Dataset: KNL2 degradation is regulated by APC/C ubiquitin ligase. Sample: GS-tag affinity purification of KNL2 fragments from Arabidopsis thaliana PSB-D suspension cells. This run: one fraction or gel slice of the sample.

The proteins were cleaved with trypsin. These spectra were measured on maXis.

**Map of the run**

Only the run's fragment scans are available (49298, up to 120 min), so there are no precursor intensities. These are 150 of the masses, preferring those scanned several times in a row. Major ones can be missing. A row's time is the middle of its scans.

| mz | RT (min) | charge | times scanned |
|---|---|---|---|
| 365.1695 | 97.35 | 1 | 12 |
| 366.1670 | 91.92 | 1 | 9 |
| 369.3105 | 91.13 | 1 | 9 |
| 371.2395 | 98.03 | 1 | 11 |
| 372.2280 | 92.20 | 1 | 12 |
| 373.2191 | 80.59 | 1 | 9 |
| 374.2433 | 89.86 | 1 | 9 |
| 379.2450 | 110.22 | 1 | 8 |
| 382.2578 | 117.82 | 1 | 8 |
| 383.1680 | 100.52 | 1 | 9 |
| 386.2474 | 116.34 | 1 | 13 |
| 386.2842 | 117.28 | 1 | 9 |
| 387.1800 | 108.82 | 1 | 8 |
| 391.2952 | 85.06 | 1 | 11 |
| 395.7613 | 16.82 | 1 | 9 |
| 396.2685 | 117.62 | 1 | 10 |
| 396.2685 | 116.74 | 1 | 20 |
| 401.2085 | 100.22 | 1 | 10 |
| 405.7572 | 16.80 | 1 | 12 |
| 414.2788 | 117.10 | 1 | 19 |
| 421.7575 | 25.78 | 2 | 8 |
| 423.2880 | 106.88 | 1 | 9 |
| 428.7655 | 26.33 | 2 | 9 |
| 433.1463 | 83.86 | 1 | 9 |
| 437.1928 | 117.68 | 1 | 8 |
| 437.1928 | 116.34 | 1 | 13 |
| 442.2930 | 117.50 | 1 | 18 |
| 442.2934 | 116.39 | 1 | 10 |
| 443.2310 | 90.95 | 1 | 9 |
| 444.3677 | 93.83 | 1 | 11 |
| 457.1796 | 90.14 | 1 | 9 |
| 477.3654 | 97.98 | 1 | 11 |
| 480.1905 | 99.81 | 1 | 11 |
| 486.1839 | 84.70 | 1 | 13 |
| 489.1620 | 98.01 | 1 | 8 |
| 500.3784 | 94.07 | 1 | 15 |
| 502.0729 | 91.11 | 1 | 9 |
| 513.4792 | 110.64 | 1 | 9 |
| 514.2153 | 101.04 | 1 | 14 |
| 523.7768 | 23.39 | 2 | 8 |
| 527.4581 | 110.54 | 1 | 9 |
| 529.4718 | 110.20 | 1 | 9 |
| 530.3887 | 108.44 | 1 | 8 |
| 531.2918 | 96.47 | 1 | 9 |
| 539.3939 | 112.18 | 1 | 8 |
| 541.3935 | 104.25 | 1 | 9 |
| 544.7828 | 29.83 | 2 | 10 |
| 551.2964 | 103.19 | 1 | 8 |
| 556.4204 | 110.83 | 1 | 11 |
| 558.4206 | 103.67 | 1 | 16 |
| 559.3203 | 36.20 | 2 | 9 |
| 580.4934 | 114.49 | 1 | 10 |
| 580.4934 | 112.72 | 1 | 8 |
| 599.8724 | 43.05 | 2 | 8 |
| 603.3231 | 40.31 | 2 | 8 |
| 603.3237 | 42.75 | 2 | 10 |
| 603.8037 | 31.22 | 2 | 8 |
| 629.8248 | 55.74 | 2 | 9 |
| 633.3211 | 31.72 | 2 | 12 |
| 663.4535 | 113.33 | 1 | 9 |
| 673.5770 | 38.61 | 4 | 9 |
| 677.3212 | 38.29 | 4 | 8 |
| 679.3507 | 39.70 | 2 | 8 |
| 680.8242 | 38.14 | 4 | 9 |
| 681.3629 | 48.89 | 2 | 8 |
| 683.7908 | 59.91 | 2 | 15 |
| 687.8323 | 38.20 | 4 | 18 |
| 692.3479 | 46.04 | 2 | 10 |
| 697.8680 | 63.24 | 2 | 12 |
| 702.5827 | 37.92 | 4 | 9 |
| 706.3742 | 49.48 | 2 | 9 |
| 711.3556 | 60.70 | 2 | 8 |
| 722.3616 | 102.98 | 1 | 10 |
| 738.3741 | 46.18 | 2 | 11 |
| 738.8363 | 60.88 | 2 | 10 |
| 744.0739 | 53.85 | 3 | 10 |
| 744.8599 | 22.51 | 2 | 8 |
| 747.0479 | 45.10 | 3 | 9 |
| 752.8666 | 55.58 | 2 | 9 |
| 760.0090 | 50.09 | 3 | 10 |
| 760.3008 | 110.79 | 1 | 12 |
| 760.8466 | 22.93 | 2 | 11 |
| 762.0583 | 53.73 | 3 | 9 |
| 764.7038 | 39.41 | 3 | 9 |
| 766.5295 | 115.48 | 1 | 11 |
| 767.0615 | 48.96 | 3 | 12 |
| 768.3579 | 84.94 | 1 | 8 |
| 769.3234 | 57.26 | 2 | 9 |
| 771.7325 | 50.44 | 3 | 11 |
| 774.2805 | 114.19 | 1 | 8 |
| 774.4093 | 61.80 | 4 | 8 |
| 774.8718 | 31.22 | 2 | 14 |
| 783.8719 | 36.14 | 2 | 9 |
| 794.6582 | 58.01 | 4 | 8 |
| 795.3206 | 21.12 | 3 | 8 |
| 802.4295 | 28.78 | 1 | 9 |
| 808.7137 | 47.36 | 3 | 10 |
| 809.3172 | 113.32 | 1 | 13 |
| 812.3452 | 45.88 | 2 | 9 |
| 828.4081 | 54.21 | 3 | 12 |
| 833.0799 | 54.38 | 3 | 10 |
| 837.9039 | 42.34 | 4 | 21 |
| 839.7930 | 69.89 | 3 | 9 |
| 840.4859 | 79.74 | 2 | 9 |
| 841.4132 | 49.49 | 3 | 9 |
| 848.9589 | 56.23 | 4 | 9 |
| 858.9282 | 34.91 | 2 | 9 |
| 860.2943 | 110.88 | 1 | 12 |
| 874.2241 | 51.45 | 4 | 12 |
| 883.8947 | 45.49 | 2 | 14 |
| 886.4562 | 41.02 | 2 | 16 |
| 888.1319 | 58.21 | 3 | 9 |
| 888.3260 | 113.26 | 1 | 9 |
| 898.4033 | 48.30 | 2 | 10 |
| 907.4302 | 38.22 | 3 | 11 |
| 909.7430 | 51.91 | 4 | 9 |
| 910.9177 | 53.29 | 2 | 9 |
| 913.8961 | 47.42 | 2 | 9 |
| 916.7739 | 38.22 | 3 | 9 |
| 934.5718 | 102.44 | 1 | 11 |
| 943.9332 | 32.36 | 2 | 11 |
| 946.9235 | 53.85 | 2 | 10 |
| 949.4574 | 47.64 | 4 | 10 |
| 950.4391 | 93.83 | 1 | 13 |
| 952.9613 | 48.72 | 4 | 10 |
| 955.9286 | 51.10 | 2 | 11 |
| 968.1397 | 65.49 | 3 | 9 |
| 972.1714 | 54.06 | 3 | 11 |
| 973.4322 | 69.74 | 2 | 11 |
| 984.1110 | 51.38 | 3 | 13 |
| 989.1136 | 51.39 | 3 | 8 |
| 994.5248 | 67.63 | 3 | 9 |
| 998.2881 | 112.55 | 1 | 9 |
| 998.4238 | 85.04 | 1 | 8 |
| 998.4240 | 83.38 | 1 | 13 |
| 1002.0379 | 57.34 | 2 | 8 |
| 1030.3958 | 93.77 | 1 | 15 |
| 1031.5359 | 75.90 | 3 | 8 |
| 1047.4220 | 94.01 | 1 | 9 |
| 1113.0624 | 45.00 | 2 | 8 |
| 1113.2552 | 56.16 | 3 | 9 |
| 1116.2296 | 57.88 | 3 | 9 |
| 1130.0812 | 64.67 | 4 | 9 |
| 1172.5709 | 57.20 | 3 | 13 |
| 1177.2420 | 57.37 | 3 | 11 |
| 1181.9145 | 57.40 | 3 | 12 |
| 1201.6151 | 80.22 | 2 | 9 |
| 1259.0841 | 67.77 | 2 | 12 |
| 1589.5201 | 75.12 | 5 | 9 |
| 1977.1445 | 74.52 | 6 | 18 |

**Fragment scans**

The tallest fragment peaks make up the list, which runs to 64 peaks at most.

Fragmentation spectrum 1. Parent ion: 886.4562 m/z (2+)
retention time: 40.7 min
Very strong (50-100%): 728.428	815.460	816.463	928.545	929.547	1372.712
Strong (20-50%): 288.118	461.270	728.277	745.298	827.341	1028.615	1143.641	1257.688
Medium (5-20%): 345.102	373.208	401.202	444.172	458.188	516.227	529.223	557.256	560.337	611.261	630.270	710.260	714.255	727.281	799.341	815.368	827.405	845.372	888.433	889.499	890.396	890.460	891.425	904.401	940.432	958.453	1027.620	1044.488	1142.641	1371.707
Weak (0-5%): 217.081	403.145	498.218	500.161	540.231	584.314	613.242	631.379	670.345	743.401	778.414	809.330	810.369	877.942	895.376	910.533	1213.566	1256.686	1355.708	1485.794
Labelled peaks: 461.270 is y5; 560.337 is y6 +V; 631.379 is y7 +A; 728.428 is y8 +P; 815.460 is y9 +S; 928.545 is y10 +I; 1027.620 is y11 +V; 1142.641 is y12 +D; 1256.686 is y13 +N; 1371.707 is y14 +D; 778.414 is y16^2 +AI; 217.081 is b2 +SE; 288.118 is b3 +A; 401.202 is b4 +I; 516.227 is b5 +D; 630.270 is b6 +N; 745.298 is b7 +D; 1044.488 is b10 +VIS; 910.533 is y10-18; 498.218 is b5-18; 613.242 is b6-17; 727.281 is b7-18; 728.277 is b7-17; 827.341 is b8-17; 940.432 is b9-17; 373.208 is a4; 877.942 is p-17^2; 345.102 is int. DND; 444.172 is int. DNDV; 458.188 is int. IDND
Sequence: SEAIDNDVISPAVGSGIK (secure)
From: Kinetochore-associated protein KNL-2 homolog (KNL2, F4KCE9)

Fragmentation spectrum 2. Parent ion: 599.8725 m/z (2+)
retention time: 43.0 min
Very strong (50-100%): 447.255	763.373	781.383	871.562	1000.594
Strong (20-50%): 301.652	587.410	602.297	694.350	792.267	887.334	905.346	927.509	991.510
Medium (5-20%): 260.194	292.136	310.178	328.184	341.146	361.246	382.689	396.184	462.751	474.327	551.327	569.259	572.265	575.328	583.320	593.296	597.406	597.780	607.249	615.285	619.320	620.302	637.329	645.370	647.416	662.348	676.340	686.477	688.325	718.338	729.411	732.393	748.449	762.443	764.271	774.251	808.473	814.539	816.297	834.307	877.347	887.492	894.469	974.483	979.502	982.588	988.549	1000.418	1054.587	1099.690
Labelled peaks: 260.194 is y2 +LK; 361.246 is y3 +T; 474.327 is y4 +L; 587.410 is y5 +I; 686.477 is y6 +V; 814.539 is y8 +GA; 871.562 is y9 +G; 1000.594 is y10 +E; 1099.690 is y11 +V; 328.184 is b3 +VVE; 982.588 is y10-18; 310.178 is b3-18
Sequence: VVEGGAVILTLK (secure)
From: SART-1 family protein DOT2 (DOT2, Q9LFE0)

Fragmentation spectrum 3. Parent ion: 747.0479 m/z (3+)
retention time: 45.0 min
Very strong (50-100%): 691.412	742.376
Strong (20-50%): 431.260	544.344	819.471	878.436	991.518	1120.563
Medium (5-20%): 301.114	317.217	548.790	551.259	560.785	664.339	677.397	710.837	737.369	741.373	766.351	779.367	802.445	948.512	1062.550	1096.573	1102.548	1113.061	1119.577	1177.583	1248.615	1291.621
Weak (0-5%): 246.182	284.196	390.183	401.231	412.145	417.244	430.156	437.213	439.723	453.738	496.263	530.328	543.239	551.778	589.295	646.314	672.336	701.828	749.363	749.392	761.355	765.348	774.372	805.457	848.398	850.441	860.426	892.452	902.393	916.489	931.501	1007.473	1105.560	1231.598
Labelled peaks: 819.471 is y7; 1062.550 is y10 +DAG; 1177.583 is b11; 589.295 is b11^2; 710.837 is b14^2 +DAG; 802.445 is y7-17; 401.231 is y7-18^2; 701.828 is b14-18^2; 741.373 is p-17^3
Sequence: DVEHNAADVIIDAGGTWKVTK (uncertain) or DVEHNAADVIIADGGTWKVTK (outside chance)
These differ by one swap of neighbours.
From: E4 SUMO-protein ligase PIAL2 (PIAL2, F4JYG0), if the peptide is right

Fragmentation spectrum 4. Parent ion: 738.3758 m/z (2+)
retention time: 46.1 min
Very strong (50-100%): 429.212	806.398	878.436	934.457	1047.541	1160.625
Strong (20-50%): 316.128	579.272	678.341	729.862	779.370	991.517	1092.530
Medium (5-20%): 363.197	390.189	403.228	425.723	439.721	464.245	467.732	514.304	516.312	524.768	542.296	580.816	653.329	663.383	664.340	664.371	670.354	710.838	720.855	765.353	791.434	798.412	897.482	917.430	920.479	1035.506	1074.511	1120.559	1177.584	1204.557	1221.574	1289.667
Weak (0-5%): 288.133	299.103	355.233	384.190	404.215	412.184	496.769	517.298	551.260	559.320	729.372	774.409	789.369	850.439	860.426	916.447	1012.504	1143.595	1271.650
Labelled peaks: 363.197 is y3 +STR; 464.245 is y4 +T; 579.272 is y5 +D; 678.341 is y6 +V; 806.398 is y7 +Q; 934.457 is y8 +Q; 467.732 is y8^2; 1047.541 is y9 +L; 1160.625 is y10 +L; 580.816 is y10^2; 1289.667 is y11 +E; 316.128 is b2 +WE; 429.212 is b3 +L; 542.296 is b4 +L; 670.354 is b5 +Q; 798.412 is b6 +Q; 897.482 is b7 +V; 1012.504 is b8 +D; 789.369 is y7-17; 916.447 is y8-18; 917.430 is y8-17; 1143.595 is y10-17; 1271.650 is y11-18; 653.329 is b5-17; 288.133 is a2; 514.304 is a4; 729.372 is p-18^2; 729.862 is p-17^2; 355.233 is int. LLQ
Sequence: WELLQQVDTSTR (secure)
From: Keratin, type II cytoskeletal 1 (KRT1, P04264, Homo sapiens) (or a close relative), a common contaminant
Further peaks fit a co-eluting peptide: LGEHNIDVLEGNEQFINAAK/3 at m/z 737.70, with 403.228 is y4; 516.312 is y5; 551.260 is b5; 663.383 is y6; 664.340 is b6; 779.370 is b7; 791.434 is y7; 878.436 is b8; 920.479 is y8; 991.517 is b9; 1120.559 is b10; 1177.584 is b11

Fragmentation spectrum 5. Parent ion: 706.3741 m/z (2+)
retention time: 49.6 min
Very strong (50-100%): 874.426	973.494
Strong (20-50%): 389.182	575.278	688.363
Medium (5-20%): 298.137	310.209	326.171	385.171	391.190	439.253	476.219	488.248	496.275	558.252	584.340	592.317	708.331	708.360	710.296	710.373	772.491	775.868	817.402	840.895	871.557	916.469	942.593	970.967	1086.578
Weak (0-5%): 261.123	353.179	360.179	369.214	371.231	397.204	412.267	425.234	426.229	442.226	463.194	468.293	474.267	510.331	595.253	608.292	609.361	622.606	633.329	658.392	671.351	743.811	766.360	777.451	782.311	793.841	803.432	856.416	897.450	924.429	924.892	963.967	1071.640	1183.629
Labelled peaks: 391.190 is y3 +SER; 575.278 is y5 +PS; 688.363 is y6 +I; 817.402 is y7 +E; 874.426 is y8 +G; 973.494 is y9 +V; 1086.578 is y10 +L; 1183.629 is y11 +P; 592.317 is y11^2; 326.171 is b3 +DLP; 439.253 is b4 +L; 558.252 is y5-17; 856.416 is y8-18; 496.275 is int. PLVGE; 609.361 is int. PLVGEI
Sequence: DLPLVGEIPSSER (secure)
From: Protein transport protein SEC31 homolog B (SEC31B, Q8L611)

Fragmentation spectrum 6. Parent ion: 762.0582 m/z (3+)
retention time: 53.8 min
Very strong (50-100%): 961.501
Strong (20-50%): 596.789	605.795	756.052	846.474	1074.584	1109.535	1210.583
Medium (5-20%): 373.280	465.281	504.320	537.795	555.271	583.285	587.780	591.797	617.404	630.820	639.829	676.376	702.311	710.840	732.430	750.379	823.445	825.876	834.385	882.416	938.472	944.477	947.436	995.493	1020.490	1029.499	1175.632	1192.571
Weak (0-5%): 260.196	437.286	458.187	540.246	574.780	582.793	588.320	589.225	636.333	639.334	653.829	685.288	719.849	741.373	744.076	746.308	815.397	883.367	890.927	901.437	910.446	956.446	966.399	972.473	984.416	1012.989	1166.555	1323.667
Labelled peaks: 260.196 is y2 +IK; 373.280 is y3 +L; 504.320 is y4 +M; 617.404 is y5 +I; 732.430 is y6 +D; 846.474 is y7 +N; 961.501 is y8 +D; 1074.584 is y9 +L; 537.795 is y9^2; 1175.632 is y10 +T; 588.320 is y10^2; 910.446 is y16^2; 1029.499 is y18^2 +TH; 465.281 is b4; 676.376 is b6 +PN; 823.445 is b7 +F; 938.472 is b8 +N(deam); 995.493 is b9 +G; 1109.535 is b10 +N; 555.271 is b10^2; 1210.583 is b11 +T; 605.795 is b11^2; 1323.667 is b12 +L; 719.849 is b13^2 +D; 834.385 is b15^2 +ND; 890.927 is b16^2 +I; 956.446 is b17^2 +M; 1012.989 is b18^2 +L; 944.477 is y8-17; 636.333 is y11-18^2; 901.437 is y16-18^2; 1020.490 is y18-18^2; 1192.571 is b11-18; 596.789 is b11-18^2; 653.829 is b12-17^2; 710.840 is b13-18^2; 825.876 is b15-17^2; 882.416 is b16-17^2; 947.436 is b17-18^2; 437.286 is a4; 756.052 is p-18^3; 458.187 is int. LDND
Sequence: IITHPNFN(deam)GNTLDNDIMLIK (secure)
From: Trypsin (P00761, Sus scrofa), a common contaminant

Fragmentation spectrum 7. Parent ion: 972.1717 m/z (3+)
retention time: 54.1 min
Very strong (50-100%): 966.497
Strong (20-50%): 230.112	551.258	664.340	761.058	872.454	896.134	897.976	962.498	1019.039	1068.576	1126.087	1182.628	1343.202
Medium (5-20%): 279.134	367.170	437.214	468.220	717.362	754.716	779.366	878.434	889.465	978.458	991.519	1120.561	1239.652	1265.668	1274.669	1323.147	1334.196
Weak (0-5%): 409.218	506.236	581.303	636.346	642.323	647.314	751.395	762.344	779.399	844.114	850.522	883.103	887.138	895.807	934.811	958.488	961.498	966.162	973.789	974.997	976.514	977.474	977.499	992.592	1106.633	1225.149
Labelled peaks: 1019.039 is y18^2; 1239.652 is y22^2; 437.214 is b4; 636.346 is b6 +KA; 974.997 is y17-17^2; 962.498 is b18-17^2; 409.218 is a4; 966.162 is p-18^3; 966.497 is p-17^3
Sequence: ELHGKANQAPLDIKDVPNDEVIPM(ox)VR (uncertain)
From: Putative Athila retroelement ORF1 protein (At2g10670, Q9SKR9), if the peptide is right

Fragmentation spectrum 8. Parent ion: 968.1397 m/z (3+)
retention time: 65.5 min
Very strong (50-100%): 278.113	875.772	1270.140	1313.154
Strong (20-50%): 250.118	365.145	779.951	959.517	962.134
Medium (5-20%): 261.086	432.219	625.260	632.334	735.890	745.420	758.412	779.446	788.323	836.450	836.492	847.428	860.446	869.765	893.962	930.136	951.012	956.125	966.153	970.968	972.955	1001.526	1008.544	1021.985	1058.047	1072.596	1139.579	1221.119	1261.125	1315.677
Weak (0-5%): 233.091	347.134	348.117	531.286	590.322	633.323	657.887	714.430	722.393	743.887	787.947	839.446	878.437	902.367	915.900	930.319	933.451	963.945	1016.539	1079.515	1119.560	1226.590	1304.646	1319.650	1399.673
Labelled peaks: 432.219 is y4; 531.286 is y5 +V; 632.334 is y6 +T; 745.420 is y7 +L; 860.446 is y8 +D; 959.517 is y9 +V; 1072.596 is y10 +I; 1315.677 is y12 +DQ; 722.393 is y13^2 +K; 836.450 is y15^2 +DL; 893.962 is y16^2 +D; 1058.047 is y19^2 +NTI; 1139.579 is y20^2 +Y; 1221.119 is y21^2 +Y; 1313.154 is y23^2 +SP; 875.772 is y23^3; 278.113 is b2 +NY; 365.145 is b3 +S; 625.260 is b5 +PY; 788.323 is b6 +Y; 902.367 is b7 +N; 1021.985 is b17^2; 1261.125 is y22-17^2; 1304.646 is y23-17^2; 261.086 is b2-17; 347.134 is b3-18; 348.117 is b3-17; 963.945 is b16-17^2; 250.118 is a2; 962.134 is p-18^3
Sequence: NYSPYYNTIDDLKDQIVDLTVGNNK (secure)
From: Keratin, type I cytoskeletal 9 (KRT9, P35527, Homo sapiens) (or a close relative), a common contaminant

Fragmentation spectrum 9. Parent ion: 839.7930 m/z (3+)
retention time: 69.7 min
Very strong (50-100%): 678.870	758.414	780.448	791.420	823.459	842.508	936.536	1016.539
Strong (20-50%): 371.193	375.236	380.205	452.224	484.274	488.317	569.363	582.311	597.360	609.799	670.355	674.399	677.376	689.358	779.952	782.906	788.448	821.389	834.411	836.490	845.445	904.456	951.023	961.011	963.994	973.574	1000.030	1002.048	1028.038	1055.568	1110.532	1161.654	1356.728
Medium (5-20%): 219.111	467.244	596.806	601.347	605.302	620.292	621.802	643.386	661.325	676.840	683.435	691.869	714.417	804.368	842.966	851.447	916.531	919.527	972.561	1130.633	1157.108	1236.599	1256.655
Labelled peaks: 375.236 is y3 +TVR; 488.317 is y4 +L; 674.399 is y5 +W; 972.561 is y8 +GQL; 1130.633 is y10 +SA; 1356.728 is y12 +PE; 678.870 is y12^2; 791.420 is y14^2 +PQ; 961.011 is y17^2 +PEL; 484.274 is b4; 597.360 is b5 +L; 823.459 is b7 +PE; 936.536 is b8 +L; 1161.654 is b10 +PQ; 670.355 is y12-17^2; 782.906 is y14-17^2; 467.244 is b4-17; 677.376 is b6-17; 919.527 is b8-17; 569.363 is a5
Sequence: QLIELPELPQPESAGQLWLTVR (probable)
From: Beta-galactosidase (lacZ, P00722, Escherichia coli)

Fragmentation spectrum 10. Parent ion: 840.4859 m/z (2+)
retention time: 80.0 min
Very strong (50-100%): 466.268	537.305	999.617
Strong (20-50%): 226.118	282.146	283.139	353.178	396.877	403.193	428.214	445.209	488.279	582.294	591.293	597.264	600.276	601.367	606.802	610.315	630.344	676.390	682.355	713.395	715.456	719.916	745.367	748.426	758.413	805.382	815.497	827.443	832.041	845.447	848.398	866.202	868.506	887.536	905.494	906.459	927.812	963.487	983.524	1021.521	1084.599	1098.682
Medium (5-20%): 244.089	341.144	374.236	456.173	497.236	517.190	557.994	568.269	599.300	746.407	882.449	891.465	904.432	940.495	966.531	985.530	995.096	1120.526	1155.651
Labelled peaks: 374.236 is y3 +NLK; 488.279 is y4 +N; 601.367 is y5 +L; 815.497 is y7 +TL; 999.617 is y9 +LA; 1098.682 is y10 +V; 719.916 is y13^2 +PQD; 748.426 is y14^2 +G; 582.294 is b6; 966.531 is b10
Sequence: AIGPQDVLATLLNNLK (secure)
From: hypothetical protein (AN1_LOCUS26742, A0A654GF01)

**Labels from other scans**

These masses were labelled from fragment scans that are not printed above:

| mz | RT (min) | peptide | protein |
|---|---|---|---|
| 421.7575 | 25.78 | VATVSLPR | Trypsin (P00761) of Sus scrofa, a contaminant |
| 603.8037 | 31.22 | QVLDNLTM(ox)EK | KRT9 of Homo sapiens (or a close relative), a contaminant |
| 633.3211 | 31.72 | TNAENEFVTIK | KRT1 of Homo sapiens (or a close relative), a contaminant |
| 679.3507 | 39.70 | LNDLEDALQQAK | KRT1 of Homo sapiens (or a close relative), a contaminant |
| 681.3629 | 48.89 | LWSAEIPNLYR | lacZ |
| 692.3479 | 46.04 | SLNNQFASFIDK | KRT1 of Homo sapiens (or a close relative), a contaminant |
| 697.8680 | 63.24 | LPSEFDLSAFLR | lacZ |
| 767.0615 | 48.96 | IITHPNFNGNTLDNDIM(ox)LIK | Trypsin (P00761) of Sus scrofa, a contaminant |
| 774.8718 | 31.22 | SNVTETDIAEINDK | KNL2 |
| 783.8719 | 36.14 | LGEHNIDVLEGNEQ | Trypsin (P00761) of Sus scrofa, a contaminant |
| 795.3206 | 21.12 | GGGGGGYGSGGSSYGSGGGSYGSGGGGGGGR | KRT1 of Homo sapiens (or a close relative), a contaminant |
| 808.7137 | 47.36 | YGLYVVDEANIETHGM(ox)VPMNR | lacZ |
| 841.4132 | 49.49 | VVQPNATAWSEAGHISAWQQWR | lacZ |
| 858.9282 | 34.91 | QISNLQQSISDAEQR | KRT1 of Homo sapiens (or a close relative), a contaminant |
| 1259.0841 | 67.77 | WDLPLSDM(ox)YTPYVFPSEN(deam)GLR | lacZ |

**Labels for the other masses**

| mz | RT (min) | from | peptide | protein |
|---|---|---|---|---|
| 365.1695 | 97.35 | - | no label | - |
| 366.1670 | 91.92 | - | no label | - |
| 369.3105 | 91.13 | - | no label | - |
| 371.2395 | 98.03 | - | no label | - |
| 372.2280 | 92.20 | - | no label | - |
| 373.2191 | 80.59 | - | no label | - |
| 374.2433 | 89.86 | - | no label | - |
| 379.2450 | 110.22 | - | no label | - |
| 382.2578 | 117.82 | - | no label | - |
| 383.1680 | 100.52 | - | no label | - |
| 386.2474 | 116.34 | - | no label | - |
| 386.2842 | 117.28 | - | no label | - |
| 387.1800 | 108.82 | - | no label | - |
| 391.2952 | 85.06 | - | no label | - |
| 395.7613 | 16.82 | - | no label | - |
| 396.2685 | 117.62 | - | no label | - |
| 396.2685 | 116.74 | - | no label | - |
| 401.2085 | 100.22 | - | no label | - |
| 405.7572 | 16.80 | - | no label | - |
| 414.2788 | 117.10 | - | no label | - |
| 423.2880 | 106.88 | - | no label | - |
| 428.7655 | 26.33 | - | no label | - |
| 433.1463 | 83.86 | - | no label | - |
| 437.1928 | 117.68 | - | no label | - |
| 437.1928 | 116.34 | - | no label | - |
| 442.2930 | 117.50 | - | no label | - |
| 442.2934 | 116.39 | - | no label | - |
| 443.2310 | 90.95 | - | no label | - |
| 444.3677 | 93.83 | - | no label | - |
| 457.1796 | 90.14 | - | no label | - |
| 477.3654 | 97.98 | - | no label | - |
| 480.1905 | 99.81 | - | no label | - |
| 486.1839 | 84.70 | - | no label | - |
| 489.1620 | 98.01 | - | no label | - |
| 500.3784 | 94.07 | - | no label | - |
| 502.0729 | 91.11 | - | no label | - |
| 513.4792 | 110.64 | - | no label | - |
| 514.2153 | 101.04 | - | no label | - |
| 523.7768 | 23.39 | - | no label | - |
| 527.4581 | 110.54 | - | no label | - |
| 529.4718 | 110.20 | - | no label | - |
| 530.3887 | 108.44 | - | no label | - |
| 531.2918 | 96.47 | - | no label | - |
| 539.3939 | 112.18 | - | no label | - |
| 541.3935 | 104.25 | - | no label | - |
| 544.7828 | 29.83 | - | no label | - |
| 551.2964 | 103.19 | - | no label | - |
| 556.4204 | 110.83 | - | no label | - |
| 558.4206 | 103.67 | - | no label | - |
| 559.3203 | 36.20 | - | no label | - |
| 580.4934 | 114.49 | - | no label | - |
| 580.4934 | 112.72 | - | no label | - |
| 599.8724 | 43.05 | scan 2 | VVEGGAVILTLK | DOT2 |
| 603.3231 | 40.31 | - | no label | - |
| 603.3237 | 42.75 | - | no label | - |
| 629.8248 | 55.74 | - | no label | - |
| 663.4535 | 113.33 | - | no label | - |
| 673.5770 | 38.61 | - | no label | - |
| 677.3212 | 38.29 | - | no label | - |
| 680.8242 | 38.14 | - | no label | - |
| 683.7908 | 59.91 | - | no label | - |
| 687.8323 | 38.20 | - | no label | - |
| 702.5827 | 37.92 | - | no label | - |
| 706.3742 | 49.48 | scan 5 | DLPLVGEIPSSER | SEC31B |
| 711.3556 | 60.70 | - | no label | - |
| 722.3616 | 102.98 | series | probably an ethoxylated polymer, in a series with steps of C2H4O | - |
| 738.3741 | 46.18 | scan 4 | WELLQQVDTSTR | KRT1 of Homo sapiens (or a close relative), a contaminant |
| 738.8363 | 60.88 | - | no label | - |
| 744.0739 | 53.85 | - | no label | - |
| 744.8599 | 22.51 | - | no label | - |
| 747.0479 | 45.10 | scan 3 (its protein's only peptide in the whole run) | DVEHNAADVIIDAGGTWKVTK (only a guess) | PIAL2, if the peptide is right (rests on one peptide) |
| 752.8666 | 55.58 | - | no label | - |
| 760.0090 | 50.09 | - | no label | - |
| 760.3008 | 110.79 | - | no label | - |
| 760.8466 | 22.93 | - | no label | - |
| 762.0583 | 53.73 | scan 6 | IITHPNFN(deam)GNTLDNDIMLIK | Trypsin (P00761) of Sus scrofa, a contaminant |
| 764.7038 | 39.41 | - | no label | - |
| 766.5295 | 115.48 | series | probably an ethoxylated polymer, in a series with steps of C2H4O | - |
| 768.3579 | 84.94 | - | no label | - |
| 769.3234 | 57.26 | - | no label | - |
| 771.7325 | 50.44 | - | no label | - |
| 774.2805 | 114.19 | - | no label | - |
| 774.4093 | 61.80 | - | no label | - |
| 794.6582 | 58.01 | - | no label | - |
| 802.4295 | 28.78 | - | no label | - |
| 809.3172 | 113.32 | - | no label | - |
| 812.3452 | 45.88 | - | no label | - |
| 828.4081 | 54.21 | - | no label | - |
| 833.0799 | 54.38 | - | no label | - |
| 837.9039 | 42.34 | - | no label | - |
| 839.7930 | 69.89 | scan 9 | QLIELPELPQPESAGQLWLTVR | lacZ |
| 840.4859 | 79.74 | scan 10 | AIGPQDVLATLLNNLK | hypothetical protein (A0A654GF01) |
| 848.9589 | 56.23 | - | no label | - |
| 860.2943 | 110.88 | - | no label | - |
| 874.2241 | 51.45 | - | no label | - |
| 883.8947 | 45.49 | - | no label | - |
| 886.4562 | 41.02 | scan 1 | SEAIDNDVISPAVGSGIK | KNL2 |
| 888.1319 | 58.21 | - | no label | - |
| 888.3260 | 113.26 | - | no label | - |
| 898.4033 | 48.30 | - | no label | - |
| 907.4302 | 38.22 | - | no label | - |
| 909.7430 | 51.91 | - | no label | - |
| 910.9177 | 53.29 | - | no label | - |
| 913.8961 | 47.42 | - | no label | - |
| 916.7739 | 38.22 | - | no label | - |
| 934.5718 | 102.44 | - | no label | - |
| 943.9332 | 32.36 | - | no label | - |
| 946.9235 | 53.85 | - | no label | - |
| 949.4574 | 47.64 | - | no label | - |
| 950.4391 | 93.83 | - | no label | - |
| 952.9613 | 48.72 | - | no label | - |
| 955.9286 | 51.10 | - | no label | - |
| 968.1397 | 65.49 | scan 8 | NYSPYYNTIDDLKDQIVDLTVGNNK | KRT9 of Homo sapiens (or a close relative), a contaminant |
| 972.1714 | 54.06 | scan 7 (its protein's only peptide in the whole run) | ELHGKANQAPLDIKDVPNDEVIPM(ox)VR (uncertain) | Putative Athila retroelement ORF1 protein (Q9SKR9), if the peptide is right (rests on one peptide) |
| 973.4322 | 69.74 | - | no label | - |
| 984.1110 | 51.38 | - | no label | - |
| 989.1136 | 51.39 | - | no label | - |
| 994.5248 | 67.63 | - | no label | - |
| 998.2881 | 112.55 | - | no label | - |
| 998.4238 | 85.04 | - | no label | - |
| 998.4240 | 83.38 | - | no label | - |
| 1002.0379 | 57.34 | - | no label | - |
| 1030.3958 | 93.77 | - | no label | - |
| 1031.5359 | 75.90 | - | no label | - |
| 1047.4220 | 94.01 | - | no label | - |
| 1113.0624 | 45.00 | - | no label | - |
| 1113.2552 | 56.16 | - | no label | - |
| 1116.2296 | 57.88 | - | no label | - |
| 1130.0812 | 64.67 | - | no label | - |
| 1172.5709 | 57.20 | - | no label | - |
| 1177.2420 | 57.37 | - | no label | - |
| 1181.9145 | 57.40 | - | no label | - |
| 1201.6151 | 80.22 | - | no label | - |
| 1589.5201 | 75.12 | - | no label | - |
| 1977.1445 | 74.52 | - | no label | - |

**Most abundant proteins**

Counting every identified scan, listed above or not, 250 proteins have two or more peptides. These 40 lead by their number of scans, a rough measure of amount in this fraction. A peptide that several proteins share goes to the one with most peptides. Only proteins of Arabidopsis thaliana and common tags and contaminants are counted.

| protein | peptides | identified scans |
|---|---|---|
| Beta-galactosidase (lacZ, P00722, Escherichia coli) | 29 | 965 |
| Trypsin (P00761, Sus scrofa), a common contaminant | 20 | 485 |
| Keratin, type II cytoskeletal 1 (KRT1, P04264, Homo sapiens), a common contaminant | 29 | 218 |
| Keratin, type I cytoskeletal 9 (KRT9, P35527, Homo sapiens), a common contaminant | 31 | 153 |
| Keratin, type I cytoskeletal 10 (KRT10, P13645, Homo sapiens), a common contaminant | 32 | 135 |
| Protein transport protein SEC31 homolog B (SEC31B, Q8L611) | 27 | 90 |
| Keratin, type II cytoskeletal 2 epidermal (KRT2, P35908, Homo sapiens), a common contaminant | 25 | 85 |
| Kinetochore-associated protein KNL-2 homolog (KNL2, F4KCE9) | 16 | 78 |
| Protein TIC110, chloroplastic (TIC110, Q8LPR9) | 29 | 73 |
| Clathrin heavy chain 2 (CHC2, Q0WLB5) | 29 | 64 |
| 110 kDa U5 small nuclear ribonucleoprotein component CLO (CLO, Q9LNC5) | 22 | 51 |
| Enhancer of mRNA-decapping protein 4 (VCS, Q9LTT8) | 21 | 48 |
| Coatomer subunit alpha-1 (At1g62020, Q94A40) | 21 | 43 |
| Structural maintenance of chromosomes protein 3 (SMC3, Q56YN8) | 18 | 42 |
| Protein MODIFIER OF SNC1 1 (MOS1, Q9SB63) | 15 | 42 |
| Elongator complex protein 1 (ELP1, Q9FNA4) | 19 | 36 |
| Protein EXPORTIN 1A (XPO1, Q9SMV6) | 17 | 36 |
| Eukaryotic translation initiation factor 3 subunit A (TIF3A1, Q9LD55) | 16 | 36 |
| Lon protease homolog 1, mitochondrial (LON1, P93655) | 16 | 33 |
| Keratin, type II cytoskeletal 6A (KRT6A, P02538, Homo sapiens), a common contaminant | 13 | 33 |
| Kinesin-like protein KIN-14A (KIN14A, Q9LX99) | 16 | 32 |
| SART-1 family protein DOT2 (DOT2, Q9LFE0) | 15 | 32 |
| Keratin, type I cytoskeletal 14 (KRT14, P02533, Homo sapiens), a common contaminant | 11 | 31 |
| Ribonuclease TUDOR 1 (TSN1, Q8VZG7) | 12 | 30 |
| hypothetical protein (AN1_LOCUS26742, A0A654GF01) | 16 | 29 |
| Emb2734 (AXX17_At5g19740, A0A178UQ41) | 16 | 28 |
| FACT complex subunit SPT16 (SPT16, O82491) | 14 | 27 |
| Protein RRC1 (RRC1, Q9C5J3) | 11 | 25 |
| Protein STABILIZED1 (STA1, Q9ZT71) | 13 | 24 |
| hypothetical protein (AT9943_LOCUS14298, A0A7G2EWY5) | 13 | 24 |
| AP-2 complex subunit alpha-2 (ALPHAC-AD, Q8LPK4) | 13 | 23 |
| Tubulin beta-4 chain (TUBB4, P24636) | 9 | 23 |
| Transducin/WD40 repeat-like superfamily protein (TWD40-2, F4KIH8) | 15 | 22 |
| Exocyst complex component SEC8 (SEC8, Q93YU5) | 11 | 22 |
| Kinesin-like protein KIN-5C (KIN5C, P82266) | 10 | 22 |
| Transcription regulator (NOT1, F4HVV6) | 14 | 21 |
| Cullin-associated NEDD8-dissociated protein 1 (CAND1, Q8L5Y6) | 13 | 21 |
| Nuclear pore complex protein NUP155 (NUP155, F4HXV6) | 11 | 20 |
| DENN domain and WD repeat-containing protein SCD1 (SCD1, Q8RXA7) | 10 | 20 |
| 26S proteasome non-ATPase regulatory subunit 1 homolog B (RPN2B, Q9MAT0) | 15 | 19 |